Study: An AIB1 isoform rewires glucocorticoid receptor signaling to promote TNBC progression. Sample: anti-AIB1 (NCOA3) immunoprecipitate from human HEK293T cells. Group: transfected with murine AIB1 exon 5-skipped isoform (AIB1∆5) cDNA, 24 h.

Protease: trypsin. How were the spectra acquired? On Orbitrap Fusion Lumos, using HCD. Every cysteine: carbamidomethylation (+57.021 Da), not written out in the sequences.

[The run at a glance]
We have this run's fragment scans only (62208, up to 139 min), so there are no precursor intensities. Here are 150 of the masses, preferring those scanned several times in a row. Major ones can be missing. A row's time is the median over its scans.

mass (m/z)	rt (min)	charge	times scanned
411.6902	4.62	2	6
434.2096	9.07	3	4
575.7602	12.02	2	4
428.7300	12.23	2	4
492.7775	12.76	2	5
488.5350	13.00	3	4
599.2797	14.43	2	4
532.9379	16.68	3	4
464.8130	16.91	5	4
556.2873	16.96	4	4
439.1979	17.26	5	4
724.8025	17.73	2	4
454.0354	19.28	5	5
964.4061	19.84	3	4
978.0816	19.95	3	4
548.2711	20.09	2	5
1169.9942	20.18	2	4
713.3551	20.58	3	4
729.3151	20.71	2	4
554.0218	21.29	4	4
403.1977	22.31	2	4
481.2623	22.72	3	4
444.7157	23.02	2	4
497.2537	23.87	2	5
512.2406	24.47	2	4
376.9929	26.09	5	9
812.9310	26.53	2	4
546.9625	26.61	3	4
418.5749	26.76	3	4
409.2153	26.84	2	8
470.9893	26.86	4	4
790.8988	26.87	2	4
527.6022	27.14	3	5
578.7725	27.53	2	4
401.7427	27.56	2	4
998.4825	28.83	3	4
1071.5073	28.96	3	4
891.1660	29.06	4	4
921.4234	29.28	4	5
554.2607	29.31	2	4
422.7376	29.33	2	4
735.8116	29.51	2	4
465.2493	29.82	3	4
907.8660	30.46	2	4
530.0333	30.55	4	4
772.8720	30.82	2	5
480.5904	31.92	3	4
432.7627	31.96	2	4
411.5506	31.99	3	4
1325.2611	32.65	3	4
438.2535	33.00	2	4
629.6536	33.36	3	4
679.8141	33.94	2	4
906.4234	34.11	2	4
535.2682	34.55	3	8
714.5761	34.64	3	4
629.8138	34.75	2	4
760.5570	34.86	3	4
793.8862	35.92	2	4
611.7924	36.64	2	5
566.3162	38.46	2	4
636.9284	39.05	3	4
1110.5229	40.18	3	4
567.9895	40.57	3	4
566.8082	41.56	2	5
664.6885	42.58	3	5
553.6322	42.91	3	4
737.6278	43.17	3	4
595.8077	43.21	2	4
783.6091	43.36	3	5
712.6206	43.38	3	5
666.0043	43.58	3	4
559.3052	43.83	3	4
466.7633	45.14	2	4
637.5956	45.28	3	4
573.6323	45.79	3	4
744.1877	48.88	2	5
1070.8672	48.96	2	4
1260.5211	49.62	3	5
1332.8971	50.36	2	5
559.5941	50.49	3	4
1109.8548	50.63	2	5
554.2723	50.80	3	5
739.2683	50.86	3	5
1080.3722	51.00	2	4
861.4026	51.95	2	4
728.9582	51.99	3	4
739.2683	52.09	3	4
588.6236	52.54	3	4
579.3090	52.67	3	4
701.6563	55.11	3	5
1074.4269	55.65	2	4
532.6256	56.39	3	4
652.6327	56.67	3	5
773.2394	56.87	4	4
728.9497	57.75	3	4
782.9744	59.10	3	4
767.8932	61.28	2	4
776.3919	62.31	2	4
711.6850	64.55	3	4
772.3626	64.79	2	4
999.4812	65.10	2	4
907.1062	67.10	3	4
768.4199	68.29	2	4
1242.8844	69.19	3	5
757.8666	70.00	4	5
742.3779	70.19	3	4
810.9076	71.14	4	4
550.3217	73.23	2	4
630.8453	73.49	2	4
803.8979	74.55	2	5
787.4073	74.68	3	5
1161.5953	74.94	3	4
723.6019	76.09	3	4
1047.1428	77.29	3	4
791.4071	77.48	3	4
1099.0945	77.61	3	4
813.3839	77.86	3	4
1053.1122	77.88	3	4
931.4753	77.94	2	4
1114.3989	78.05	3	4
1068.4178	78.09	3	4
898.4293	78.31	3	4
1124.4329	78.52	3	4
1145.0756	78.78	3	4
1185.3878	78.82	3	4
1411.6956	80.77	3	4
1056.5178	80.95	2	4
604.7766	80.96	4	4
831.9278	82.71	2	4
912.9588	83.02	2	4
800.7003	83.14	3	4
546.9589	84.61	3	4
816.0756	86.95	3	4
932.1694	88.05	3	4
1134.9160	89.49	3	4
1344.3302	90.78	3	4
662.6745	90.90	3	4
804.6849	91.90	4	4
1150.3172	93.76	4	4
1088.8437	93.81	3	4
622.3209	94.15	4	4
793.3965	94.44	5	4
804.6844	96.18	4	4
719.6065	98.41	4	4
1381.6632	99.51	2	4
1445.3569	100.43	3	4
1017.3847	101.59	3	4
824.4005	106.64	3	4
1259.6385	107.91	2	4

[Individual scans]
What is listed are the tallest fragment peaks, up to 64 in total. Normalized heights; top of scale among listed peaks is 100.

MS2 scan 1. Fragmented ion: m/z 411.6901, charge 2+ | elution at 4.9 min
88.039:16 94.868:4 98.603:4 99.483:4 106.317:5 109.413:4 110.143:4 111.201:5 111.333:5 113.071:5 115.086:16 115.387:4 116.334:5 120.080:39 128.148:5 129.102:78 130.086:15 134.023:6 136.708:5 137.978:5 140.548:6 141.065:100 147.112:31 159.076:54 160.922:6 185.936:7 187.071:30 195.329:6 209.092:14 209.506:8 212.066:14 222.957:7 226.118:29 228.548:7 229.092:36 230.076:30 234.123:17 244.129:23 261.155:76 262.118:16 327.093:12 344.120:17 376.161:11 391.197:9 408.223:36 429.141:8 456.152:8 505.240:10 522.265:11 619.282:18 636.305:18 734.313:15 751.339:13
Matched peaks:
y1	147.112
y2	261.155
y3	408.223
y4	522.265
y5	636.305
y6	751.339
b2	187.071
y1-H2O	129.102
y1-NH3	130.086
y2-NH3	244.129
y3-NH3	391.197
y4-NH3	505.240
y5-NH3	619.282
y6-NH3	734.313
a2	159.076
internal NN	229.092
internal DN	230.076
internal NF-CO	234.123
internal NF	262.118
internal DNN	344.120
internal NNF	376.161
immonium D	88.039
immonium F	120.080
Rank 1: ADNNFNK
Probability correct: 0.99

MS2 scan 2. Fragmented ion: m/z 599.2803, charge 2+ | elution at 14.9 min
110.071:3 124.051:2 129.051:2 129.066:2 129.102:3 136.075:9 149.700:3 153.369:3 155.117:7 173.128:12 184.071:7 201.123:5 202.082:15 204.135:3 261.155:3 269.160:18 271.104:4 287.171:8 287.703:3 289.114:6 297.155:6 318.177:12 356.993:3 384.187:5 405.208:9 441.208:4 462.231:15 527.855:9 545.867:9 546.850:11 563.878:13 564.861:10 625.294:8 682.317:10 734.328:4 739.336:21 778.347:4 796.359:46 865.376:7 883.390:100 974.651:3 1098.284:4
Matched peaks:
y2	204.135
y3	261.155
y4	318.177
y5	405.208
y6	462.231
y7	625.294
y8	682.317
y9	739.336
y10	796.359
y11	883.390
b3	202.082
y1-H2O	129.102
y10-H2O	778.347
y11-H2O	865.376
b3-H2O	184.071
b4-H2O	297.155
b5-H2O	384.187
b6-H2O	441.208
internal SI-CO	173.128
internal SI	201.123
immonium Y	136.075
Rank 1: GGSISGGGYGSGGGK
Probability correct: 0.99

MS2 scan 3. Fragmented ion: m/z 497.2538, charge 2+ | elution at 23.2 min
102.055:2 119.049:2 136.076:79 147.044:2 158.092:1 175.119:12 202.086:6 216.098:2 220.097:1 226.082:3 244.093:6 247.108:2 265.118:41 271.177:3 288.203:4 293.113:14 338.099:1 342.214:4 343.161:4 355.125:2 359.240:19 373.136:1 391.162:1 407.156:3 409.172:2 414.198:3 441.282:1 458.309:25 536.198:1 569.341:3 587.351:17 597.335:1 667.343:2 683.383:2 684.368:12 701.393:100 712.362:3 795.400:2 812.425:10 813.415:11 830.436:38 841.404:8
Matched peaks:
y1	175.119
y2	288.203
y3	359.240
y4	458.309
y5	587.351
y6	701.393
y7	830.436
b2	293.113
b3	407.156
b4	536.198
y1-NH3	158.092
y2-NH3	271.177
y3-NH3	342.214
y4-NH3	441.282
y5-H2O	569.341
y6-H2O	683.383
y6-NH3	684.368
y7-H2O	812.425
y7-NH3	813.415
a2	265.118
internal EN-CO	216.098
internal EN-H2O	226.082
internal EN	244.093
internal NEV	343.161
internal ENE-H2O	355.125
internal ENE	373.136
internal NEVA	414.198
immonium E	102.055
immonium Y	136.076
Rank 1: YENEVALR
Probability correct: 0.99

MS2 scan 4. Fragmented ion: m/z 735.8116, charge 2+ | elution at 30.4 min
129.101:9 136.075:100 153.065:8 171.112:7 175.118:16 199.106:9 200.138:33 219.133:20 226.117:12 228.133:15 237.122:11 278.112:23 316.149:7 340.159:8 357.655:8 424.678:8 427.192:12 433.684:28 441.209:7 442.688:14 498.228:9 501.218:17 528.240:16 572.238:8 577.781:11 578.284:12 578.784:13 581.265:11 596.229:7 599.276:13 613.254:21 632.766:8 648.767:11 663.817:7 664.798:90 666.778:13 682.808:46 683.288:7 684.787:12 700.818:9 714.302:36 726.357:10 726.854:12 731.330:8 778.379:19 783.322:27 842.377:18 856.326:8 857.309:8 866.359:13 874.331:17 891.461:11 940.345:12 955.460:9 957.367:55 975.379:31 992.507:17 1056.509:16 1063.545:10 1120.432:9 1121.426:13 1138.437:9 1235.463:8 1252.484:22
Matched peaks:
y2	219.133
b2	199.106
b4	441.209
b5	528.240
b6	599.276
b7	714.302
b8	874.331
b9	975.379
b10	1138.437
b11	1252.484
y3-NH3	316.149
b6-H2O	581.265
b8-H2O	856.326
b8-NH3	857.309
b9-H2O	957.367
b10-H2O	1120.432
b11-NH3	1235.463
a2	171.112
internal PQN	340.159
internal PQNS	427.192
internal PQNSA	498.228
internal PQNSAD	613.254
immonium Y	136.075
Rank 1: TPQNSADCTYNLS
Probability correct: 0.95

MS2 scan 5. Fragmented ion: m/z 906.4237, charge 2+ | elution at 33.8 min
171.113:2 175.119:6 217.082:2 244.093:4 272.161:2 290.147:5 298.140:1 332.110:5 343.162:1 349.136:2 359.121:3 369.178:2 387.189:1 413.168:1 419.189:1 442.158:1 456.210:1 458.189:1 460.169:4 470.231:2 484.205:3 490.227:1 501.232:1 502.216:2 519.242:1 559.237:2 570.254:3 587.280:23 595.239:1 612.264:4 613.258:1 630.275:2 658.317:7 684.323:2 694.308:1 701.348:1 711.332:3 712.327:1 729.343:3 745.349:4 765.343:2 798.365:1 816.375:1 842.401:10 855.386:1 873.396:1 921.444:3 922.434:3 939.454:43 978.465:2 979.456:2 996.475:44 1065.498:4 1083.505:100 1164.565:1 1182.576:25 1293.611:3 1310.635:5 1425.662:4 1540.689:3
Matched peaks:
y1	175.119
y2	290.147
y3	419.189
y4	490.227
y5	587.280
y6	658.317
y7	745.349
y8	842.401
y9	939.454
y9^2	470.231
y10	996.475
y11	1083.505
y12	1182.576
y13	1310.635
y14	1425.662
y15	1540.689
b2	171.113
b3	272.161
b4	387.189
b5	502.216
b6	630.275
b7	729.343
b8	816.375
b9	873.396
y5-NH3	570.254
y9-H2O	921.444
y9-NH3	922.434
y10-H2O	978.465
y10-NH3	979.456
y11-H2O	1065.498
y12-H2O	1164.565
y13-NH3	1293.611
b4-H2O	369.178
b5-H2O	484.205
b6-H2O	612.264
b7-H2O	711.332
b8-H2O	798.365
b9-H2O	855.386
a7	701.348
internal TD	217.082
internal DQ	244.093
internal PAE	298.140
internal TDD	332.110
internal DQV	343.162
internal DDQ	359.121
internal PAED	413.168
internal DDQV	458.189
internal TDDQ	460.169
Rank 1: GLTDDQVSGPPSAPAEDR
Probability correct: 0.99

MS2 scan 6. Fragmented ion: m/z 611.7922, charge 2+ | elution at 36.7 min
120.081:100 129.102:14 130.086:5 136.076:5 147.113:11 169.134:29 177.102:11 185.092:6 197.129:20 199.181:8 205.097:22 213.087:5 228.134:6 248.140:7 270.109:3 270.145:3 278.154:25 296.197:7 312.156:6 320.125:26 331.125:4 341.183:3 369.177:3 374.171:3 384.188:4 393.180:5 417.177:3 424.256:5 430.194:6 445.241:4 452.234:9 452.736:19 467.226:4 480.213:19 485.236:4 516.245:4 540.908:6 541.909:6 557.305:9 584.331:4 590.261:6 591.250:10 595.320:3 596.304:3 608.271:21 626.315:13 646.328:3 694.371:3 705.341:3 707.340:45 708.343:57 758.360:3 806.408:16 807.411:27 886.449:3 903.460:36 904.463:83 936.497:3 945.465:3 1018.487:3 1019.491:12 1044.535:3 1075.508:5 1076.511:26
Matched peaks:
y1	147.113
y2	278.154
y3	393.180
y4	480.213
y5	608.271
y6	707.340
y7	806.408
y8	903.460
y8^2	452.234
y9	1018.487
y10	1075.508
b2	205.097
b3	320.125
b4	417.177
b5	516.245
y1-H2O	129.102
y1-NH3	130.086
y5-H2O	590.261
y5-NH3	591.250
a2	177.102
internal PV-CO	169.134
internal DP-CO	185.092
internal PV	197.129
internal DP	213.087
internal VQ	228.134
internal GDP	270.109
internal PVV	296.197
internal DPV	312.156
internal QSD	331.125
internal GDPV	369.177
internal PVVQ	424.256
internal VQSD	430.194
internal PVVQSD	626.315
immonium F	120.081
Rank 1: FGDPVVQSDMK
Probability correct: 0.99

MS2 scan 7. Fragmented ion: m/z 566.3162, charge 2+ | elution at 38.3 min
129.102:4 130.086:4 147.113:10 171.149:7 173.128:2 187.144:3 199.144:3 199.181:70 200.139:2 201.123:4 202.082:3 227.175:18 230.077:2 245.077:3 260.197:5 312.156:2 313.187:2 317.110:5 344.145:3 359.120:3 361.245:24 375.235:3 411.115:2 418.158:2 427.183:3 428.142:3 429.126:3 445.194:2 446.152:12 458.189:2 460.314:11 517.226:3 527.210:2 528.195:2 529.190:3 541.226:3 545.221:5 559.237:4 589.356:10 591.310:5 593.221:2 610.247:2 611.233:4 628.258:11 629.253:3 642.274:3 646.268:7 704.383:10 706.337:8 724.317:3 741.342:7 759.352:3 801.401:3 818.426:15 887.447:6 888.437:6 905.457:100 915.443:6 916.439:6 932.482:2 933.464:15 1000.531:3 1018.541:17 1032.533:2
Matched peaks:
y1	147.113
y2	260.197
y3	361.245
y4	460.314
y5	589.356
y6	704.383
y7	818.426
y8	905.457
y9	1018.541
b2	227.175
y1-H2O	129.102
y1-NH3	130.086
y7-NH3	801.401
y8-H2O	887.447
y8-NH3	888.437
y9-H2O	1000.531
a2	199.181
internal LS-CO	173.128
internal LS	201.123
internal SN	202.082
internal ND	230.077
internal DE	245.077
internal SND	317.110
internal DEV	344.145
internal NDE	359.120
internal DEVT	445.194
internal SNDE	446.152
internal NDEV	458.189
Rank 1: LLSNDEVTIK
Probability correct: 0.99

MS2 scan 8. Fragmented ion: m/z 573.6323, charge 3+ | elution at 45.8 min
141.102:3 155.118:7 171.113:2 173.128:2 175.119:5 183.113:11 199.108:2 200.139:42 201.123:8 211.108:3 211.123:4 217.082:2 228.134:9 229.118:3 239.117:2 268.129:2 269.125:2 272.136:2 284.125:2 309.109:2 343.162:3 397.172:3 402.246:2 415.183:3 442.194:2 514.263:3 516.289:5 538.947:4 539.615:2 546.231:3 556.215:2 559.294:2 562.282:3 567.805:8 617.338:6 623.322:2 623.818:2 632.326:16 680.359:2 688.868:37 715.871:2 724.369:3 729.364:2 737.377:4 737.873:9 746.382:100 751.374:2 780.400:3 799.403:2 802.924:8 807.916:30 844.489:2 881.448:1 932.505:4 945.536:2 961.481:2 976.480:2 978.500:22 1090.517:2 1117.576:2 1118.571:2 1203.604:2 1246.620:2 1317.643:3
Matched peaks:
y1	175.119
y3	402.246
y4	516.289
y5	617.338
y6	780.400
y7	881.448
y8	978.500
y9^2	567.805
y10^2	632.326
y11^2	688.868
y12^2	746.382
y13^2	802.924
b2	228.134
b3	343.162
b10	1203.604
b11	1317.643
b12^2	715.871
y2-NH3	272.136
y8-NH3	961.481
y9-NH3	1117.576
y9-NH3^2	559.294
y10-NH3	1246.620
y10-H2O^2	623.322
y10-NH3^2	623.818
y11-NH3^2	680.359
y12-H2O^2	737.377
y12-NH3^2	737.873
b2-NH3	211.108
b6-NH3	724.369
a2	200.139
internal PT-CO	171.113
internal PT	199.108
internal LD-CO	201.123
internal LD	229.118
internal DIER	514.263
y9-NH3 13C	1118.571
Rank 1: NLDIERPTYTNLNR
Probability correct: 0.99

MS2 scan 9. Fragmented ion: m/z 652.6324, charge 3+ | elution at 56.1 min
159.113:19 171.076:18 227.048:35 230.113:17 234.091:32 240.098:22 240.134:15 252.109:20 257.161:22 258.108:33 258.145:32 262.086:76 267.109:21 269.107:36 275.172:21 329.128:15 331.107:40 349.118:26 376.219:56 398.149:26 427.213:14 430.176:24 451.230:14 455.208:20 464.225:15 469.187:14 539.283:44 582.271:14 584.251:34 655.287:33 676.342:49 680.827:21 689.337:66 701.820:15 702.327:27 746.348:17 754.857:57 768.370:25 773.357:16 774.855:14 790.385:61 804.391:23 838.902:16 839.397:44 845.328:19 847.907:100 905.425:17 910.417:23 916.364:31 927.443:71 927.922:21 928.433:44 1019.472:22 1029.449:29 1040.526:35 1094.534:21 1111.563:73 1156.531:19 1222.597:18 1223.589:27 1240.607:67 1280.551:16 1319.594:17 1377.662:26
Matched peaks:
y2	275.172
y3	376.219
y4	539.283
y5	676.342
y6	790.385
y7	927.443
y7^2	464.225
y8	1040.526
y9	1111.563
y10	1240.607
y11	1377.662
y11^2	689.337
y12^2	754.857
y13^2	804.391
y14^2	847.907
y15^2	927.922
b2	262.086
b3	349.118
b7	845.328
b8	916.364
b9	1029.449
b11	1280.551
y2-H2O	257.161
y2-NH3	258.145
y6-NH3	773.357
y7-NH3	910.417
y9-NH3	1094.534
y10-H2O	1222.597
y10-NH3	1223.589
y11-NH3^2	680.827
y12-NH3^2	746.348
y14-H2O^2	838.902
y14-NH3^2	839.397
b3-H2O	331.107
b4-H2O	430.176
a2	234.091
internal TQ	230.113
internal HN	252.109
internal HE	267.109
internal MH	269.107
internal MHE	398.149
internal HEAL	451.230
internal SVMH	455.208
internal MHEA	469.187
Rank 1: TCSVMHEALHNHYTQK
Probability correct: 0.99

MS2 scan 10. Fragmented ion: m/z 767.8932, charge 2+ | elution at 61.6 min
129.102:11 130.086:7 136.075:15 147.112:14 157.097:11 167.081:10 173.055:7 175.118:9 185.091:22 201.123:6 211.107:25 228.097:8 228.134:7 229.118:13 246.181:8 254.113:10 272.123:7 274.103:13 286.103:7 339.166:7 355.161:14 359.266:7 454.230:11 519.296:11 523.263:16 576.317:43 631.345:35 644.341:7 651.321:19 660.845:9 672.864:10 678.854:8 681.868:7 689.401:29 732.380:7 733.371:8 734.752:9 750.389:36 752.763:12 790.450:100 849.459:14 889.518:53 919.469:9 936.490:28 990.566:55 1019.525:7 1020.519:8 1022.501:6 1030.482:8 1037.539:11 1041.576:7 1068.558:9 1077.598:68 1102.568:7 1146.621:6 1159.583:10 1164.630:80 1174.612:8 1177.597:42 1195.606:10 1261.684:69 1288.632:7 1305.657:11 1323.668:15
Matched peaks:
y1	147.112
y2	246.181
y3	359.266
y4	519.296
y5	576.317
y6	689.401
y7	790.450
y8	889.518
y9	990.566
y10	1077.598
y11	1164.630
y12	1261.684
y12^2	631.345
y13^2	681.868
b2	173.055
b3	274.103
y1-H2O	129.102
y1-NH3	130.086
y11-H2O	1146.621
y13-H2O^2	672.864
internal PS-CO	157.097
internal PS-H2O	167.081
internal PS	185.091
internal TV	201.123
internal PSS-H2O	254.113
internal PSS	272.123
Rank 1: GDTPSSTVTLGCLVK
Probability correct: 0.99

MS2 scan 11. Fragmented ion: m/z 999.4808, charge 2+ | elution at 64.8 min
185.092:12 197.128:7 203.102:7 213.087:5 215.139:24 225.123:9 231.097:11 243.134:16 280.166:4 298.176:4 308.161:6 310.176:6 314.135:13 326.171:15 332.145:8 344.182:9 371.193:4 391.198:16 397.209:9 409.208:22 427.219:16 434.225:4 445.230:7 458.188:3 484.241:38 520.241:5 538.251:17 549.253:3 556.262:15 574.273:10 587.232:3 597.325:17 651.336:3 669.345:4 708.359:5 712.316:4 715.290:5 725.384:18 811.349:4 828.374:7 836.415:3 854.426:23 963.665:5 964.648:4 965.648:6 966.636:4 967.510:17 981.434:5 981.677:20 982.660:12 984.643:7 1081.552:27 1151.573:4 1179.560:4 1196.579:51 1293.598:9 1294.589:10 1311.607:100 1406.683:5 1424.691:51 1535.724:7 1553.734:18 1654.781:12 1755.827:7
Matched peaks:
y2	310.176
y3	397.209
y4	484.241
y5	597.325
y6	725.384
y7	854.426
y8	967.510
y9	1081.552
y10	1196.579
y11	1311.607
y12	1424.691
y13	1553.734
y14	1654.781
y15	1755.827
b2	243.134
b3	344.182
b4	445.230
b5	574.273
y6-NH3	708.359
y7-H2O	836.415
y10-NH3	1179.560
y11-H2O	1293.598
y11-NH3	1294.589
y12-H2O	1406.683
y13-H2O	1535.724
b2-H2O	225.123
b3-H2O	326.171
b4-H2O	427.219
b5-H2O	556.262
b6-H2O	669.345
a2	215.139
internal TT-H2O	185.092
internal TT	203.102
internal TE-H2O	213.087
internal TE	231.097
internal TTE-H2O	314.135
internal TTE	332.145
internal IEQ	371.193
internal IDN[+0.9840]N	458.188
Rank 1: ELTTEIDN[+0.9840]NIEQISSYK
Probability correct: 0.90
Not ruled out: ELTTEIDNN[+0.9840]IEQISSYK, probability 0.05

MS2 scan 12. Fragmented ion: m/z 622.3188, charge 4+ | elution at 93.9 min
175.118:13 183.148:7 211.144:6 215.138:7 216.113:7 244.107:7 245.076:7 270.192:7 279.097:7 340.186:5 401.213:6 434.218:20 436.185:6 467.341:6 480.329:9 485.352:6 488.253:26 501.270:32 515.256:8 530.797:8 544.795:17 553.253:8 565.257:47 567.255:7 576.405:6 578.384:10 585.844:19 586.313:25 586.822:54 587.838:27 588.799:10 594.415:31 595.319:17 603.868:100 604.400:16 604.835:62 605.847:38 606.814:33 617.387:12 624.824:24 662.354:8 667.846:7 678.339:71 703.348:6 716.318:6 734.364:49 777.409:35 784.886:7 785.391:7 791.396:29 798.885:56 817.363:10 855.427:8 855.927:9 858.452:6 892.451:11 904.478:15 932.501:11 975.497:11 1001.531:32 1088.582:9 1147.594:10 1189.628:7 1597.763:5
Matched peaks:
y1	175.118
y3	434.218
y4	565.257
y5	678.339
y6	777.409
b2	270.192
b4	480.329
b5	617.387
b8	975.497
b8^2	488.253
b9	1088.582
b9^2	544.795
b10	1189.628
b10^2	595.319
b12^2	734.364
b13^2	798.885
b14^2	855.427
y8-H2O	1001.531
y8-H2O^2	501.270
b10-H2O^2	586.313
b11-H2O^2	667.846
internal IP-CO	183.148
internal IP	211.144
internal IT	215.138
internal ED	245.076
internal YD	279.097
b14^2 13C	855.927
Rank 1: RIPIHNEDITYDELVLMMQR
Probability correct: 0.99

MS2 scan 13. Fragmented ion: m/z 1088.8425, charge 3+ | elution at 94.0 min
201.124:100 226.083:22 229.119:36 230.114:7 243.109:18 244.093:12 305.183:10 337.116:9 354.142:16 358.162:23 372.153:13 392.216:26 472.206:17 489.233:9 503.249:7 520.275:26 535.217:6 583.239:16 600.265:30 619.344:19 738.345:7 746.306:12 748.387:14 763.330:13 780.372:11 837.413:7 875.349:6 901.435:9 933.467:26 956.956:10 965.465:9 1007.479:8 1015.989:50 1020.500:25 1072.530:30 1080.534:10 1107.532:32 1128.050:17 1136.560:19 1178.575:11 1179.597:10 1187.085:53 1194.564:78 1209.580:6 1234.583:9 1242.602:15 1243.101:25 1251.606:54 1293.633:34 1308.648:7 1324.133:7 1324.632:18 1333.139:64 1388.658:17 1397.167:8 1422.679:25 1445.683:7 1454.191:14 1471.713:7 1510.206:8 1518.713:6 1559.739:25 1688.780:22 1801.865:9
Matched peaks:
y3	305.183
y4	392.216
y5	520.275
y6	619.344
y7	748.387
y9	933.467
y10	1020.500
y11	1107.532
y12	1194.564
y13	1293.633
y14	1422.679
y15	1559.739
y15^2	780.372
y16	1688.780
y17	1801.865
y17^2	901.435
y18^2	965.465
y19^2	1015.989
y20^2	1072.530
y21^2	1136.560
y22^2	1187.085
y23^2	1251.606
y24^2	1333.139
y25^2	1397.167
y26^2	1454.191
y27^2	1518.713
b2	229.119
b3	358.162
b4	472.206
b5	600.265
b6	763.330
y5-NH3	503.249
y18-NH3^2	956.956
y19-NH3^2	1007.479
y21-NH3^2	1128.050
y22-NH3^2	1178.575
y23-H2O^2	1242.602
y23-NH3^2	1243.101
y24-H2O^2	1324.133
y24-NH3^2	1324.632
y25-NH3^2	1388.658
y27-NH3^2	1510.206
b5-NH3	583.239
b6-NH3	746.306
b7-NH3	875.349
a2	201.124
internal EN-H2O	226.083
internal TQ	230.114
internal NQ	243.109
internal EN	244.093
internal ENQ-H2O	354.142
internal ENQ	372.153
internal ENQY	535.217
Rank 1: DIENQYETQITQIEHEVSSSGQEVQSSAK
Probability correct: 0.99

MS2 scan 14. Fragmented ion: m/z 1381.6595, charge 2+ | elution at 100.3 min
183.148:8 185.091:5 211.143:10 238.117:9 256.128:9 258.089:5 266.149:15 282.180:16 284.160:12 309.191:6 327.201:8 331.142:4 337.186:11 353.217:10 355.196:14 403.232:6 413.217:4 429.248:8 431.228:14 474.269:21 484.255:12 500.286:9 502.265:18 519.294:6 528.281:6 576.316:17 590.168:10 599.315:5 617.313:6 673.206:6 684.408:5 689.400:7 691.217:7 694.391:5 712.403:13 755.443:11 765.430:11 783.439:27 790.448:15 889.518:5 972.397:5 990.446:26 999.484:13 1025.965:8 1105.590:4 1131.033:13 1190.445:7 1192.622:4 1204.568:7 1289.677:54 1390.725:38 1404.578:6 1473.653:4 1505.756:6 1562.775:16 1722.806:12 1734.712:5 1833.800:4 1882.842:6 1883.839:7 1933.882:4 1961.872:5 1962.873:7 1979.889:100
Compared with scan 10, this peptide measures about 1227.53 Da heavier. Recurring here: that scan's y4, y5, y6, y7 and y8.
Matched peaks:
y4	519.294
y5	576.316
y6	689.400
y7	790.448
y8	889.518
y10	1105.590
y11	1192.622
y12	1289.677
y13	1390.725
y14	1505.756
y15	1562.775
y16	1722.806
y17	1882.842
y18	1979.889
y18^2	990.446
y19^2	1025.965
y21^2	1131.033
y22^2	1204.568
b3	256.128
b4	355.196
b5	502.265
b6	599.315
b7	712.403
b8	783.439
b14	1473.653
y18-H2O	1961.872
y18-NH3	1962.873
b3-H2O	238.117
b4-H2O	337.186
b5-H2O	484.255
b7-H2O	694.391
b8-H2O	765.430
a4	327.201
a5	474.269
a7	684.408
a8	755.443
internal PL-CO	183.148
internal PS	185.091
internal PL	211.143
internal PC	258.089
internal PSV-H2O	266.149
internal PLA	282.180
internal PSV	284.160
internal LGC	331.142
internal FPLA	429.248
internal PSVF	431.228
internal PSVFP	528.281
internal PCCGD	590.168
internal PCCGDT	691.217
y17 13C	1883.839
Rank 1: APSVFPLAPCCGDTPSS[+27.9949]TVTLGCLVK
Probability correct: 0.55
Not ruled out: APSVFPLAPCCGDTPSST[+27.9949]VTLGCLVK, probability 0.35; another sequence or form, probability 0.10

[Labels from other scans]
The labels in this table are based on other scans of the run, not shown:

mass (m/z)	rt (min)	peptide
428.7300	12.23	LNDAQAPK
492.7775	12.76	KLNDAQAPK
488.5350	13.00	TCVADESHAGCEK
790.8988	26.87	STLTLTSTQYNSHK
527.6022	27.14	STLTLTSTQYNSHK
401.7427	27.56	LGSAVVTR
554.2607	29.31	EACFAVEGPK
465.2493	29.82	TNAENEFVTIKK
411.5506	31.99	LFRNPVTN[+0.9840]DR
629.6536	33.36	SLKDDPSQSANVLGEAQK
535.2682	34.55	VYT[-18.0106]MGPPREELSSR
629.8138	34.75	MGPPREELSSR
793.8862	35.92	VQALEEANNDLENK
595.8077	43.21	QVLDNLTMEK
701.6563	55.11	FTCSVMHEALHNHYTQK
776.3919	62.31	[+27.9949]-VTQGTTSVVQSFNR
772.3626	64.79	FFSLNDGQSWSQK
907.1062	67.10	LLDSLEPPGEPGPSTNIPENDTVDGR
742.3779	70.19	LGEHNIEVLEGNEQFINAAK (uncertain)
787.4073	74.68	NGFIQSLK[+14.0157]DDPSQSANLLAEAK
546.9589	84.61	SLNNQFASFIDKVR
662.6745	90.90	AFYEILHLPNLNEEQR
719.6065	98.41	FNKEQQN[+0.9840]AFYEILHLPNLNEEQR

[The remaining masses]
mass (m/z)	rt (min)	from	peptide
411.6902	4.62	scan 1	ADNNFNK
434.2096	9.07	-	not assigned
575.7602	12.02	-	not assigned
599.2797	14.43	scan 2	GGSISGGGYGSGGGK
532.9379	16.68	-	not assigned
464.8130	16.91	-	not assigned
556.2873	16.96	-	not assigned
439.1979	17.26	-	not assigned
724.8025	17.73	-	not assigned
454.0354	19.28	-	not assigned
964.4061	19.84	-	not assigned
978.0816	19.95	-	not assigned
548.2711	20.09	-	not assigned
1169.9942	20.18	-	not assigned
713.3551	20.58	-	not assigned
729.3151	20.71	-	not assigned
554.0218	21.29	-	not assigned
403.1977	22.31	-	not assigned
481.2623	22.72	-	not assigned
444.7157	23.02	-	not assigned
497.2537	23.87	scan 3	YENEVALR
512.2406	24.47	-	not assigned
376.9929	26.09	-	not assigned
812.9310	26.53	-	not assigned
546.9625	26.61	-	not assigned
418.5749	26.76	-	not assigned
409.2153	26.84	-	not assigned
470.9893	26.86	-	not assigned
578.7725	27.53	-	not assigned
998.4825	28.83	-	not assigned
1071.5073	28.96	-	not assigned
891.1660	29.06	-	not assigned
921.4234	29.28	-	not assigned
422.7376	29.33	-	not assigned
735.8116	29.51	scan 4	TPQNSADCTYNLS
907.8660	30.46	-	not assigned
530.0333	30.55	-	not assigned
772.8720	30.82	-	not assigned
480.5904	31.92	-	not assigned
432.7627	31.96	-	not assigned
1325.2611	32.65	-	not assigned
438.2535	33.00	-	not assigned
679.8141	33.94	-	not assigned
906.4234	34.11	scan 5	GLTDDQVSGPPSAPAEDR
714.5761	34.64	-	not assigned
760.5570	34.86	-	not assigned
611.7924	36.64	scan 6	FGDPVVQSDMK
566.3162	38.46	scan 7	LLSNDEVTIK
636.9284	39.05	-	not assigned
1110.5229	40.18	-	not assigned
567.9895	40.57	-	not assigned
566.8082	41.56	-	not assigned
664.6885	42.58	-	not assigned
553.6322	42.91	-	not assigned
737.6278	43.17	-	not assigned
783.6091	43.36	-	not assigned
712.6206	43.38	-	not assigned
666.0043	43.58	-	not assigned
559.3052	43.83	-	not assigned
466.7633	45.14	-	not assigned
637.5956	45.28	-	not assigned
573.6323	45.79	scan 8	NLDIERPTYTNLNR
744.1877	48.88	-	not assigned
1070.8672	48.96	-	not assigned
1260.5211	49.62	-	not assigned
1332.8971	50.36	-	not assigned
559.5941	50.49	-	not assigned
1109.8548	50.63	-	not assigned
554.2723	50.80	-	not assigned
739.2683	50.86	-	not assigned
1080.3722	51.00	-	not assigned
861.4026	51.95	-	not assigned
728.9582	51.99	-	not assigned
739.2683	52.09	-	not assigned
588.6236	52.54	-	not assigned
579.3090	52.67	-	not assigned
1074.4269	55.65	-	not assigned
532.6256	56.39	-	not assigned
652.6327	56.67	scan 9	TCSVMHEALHNHYTQK
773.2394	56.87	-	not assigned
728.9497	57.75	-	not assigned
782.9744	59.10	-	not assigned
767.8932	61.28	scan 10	GDTPSSTVTLGCLVK
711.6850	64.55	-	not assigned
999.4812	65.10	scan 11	ELTTEIDN[+0.9840]NIEQISSYK (site uncertain)
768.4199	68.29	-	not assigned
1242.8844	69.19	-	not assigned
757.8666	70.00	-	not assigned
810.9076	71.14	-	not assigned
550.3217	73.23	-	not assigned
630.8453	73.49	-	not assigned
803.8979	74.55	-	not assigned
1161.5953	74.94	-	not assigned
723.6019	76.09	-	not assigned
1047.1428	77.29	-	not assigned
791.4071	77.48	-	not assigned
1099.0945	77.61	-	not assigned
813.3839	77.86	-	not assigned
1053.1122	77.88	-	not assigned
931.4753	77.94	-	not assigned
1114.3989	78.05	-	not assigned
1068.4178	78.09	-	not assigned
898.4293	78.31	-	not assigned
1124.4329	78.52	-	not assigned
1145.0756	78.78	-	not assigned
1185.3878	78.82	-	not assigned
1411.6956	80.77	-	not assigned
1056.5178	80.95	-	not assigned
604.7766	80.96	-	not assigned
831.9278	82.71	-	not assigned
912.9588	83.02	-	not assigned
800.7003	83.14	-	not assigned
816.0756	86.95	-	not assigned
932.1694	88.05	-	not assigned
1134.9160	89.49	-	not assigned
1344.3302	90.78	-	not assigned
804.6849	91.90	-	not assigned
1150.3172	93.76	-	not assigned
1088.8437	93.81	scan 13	DIENQYETQITQIEHEVSSSGQEVQSSAK
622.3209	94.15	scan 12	RIPIHNEDITYDELVLMMQR
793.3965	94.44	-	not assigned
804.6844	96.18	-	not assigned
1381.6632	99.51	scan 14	APSVFPLAPCCGDTPSS[+27.9949]TVTLGCLVK (site uncertain)
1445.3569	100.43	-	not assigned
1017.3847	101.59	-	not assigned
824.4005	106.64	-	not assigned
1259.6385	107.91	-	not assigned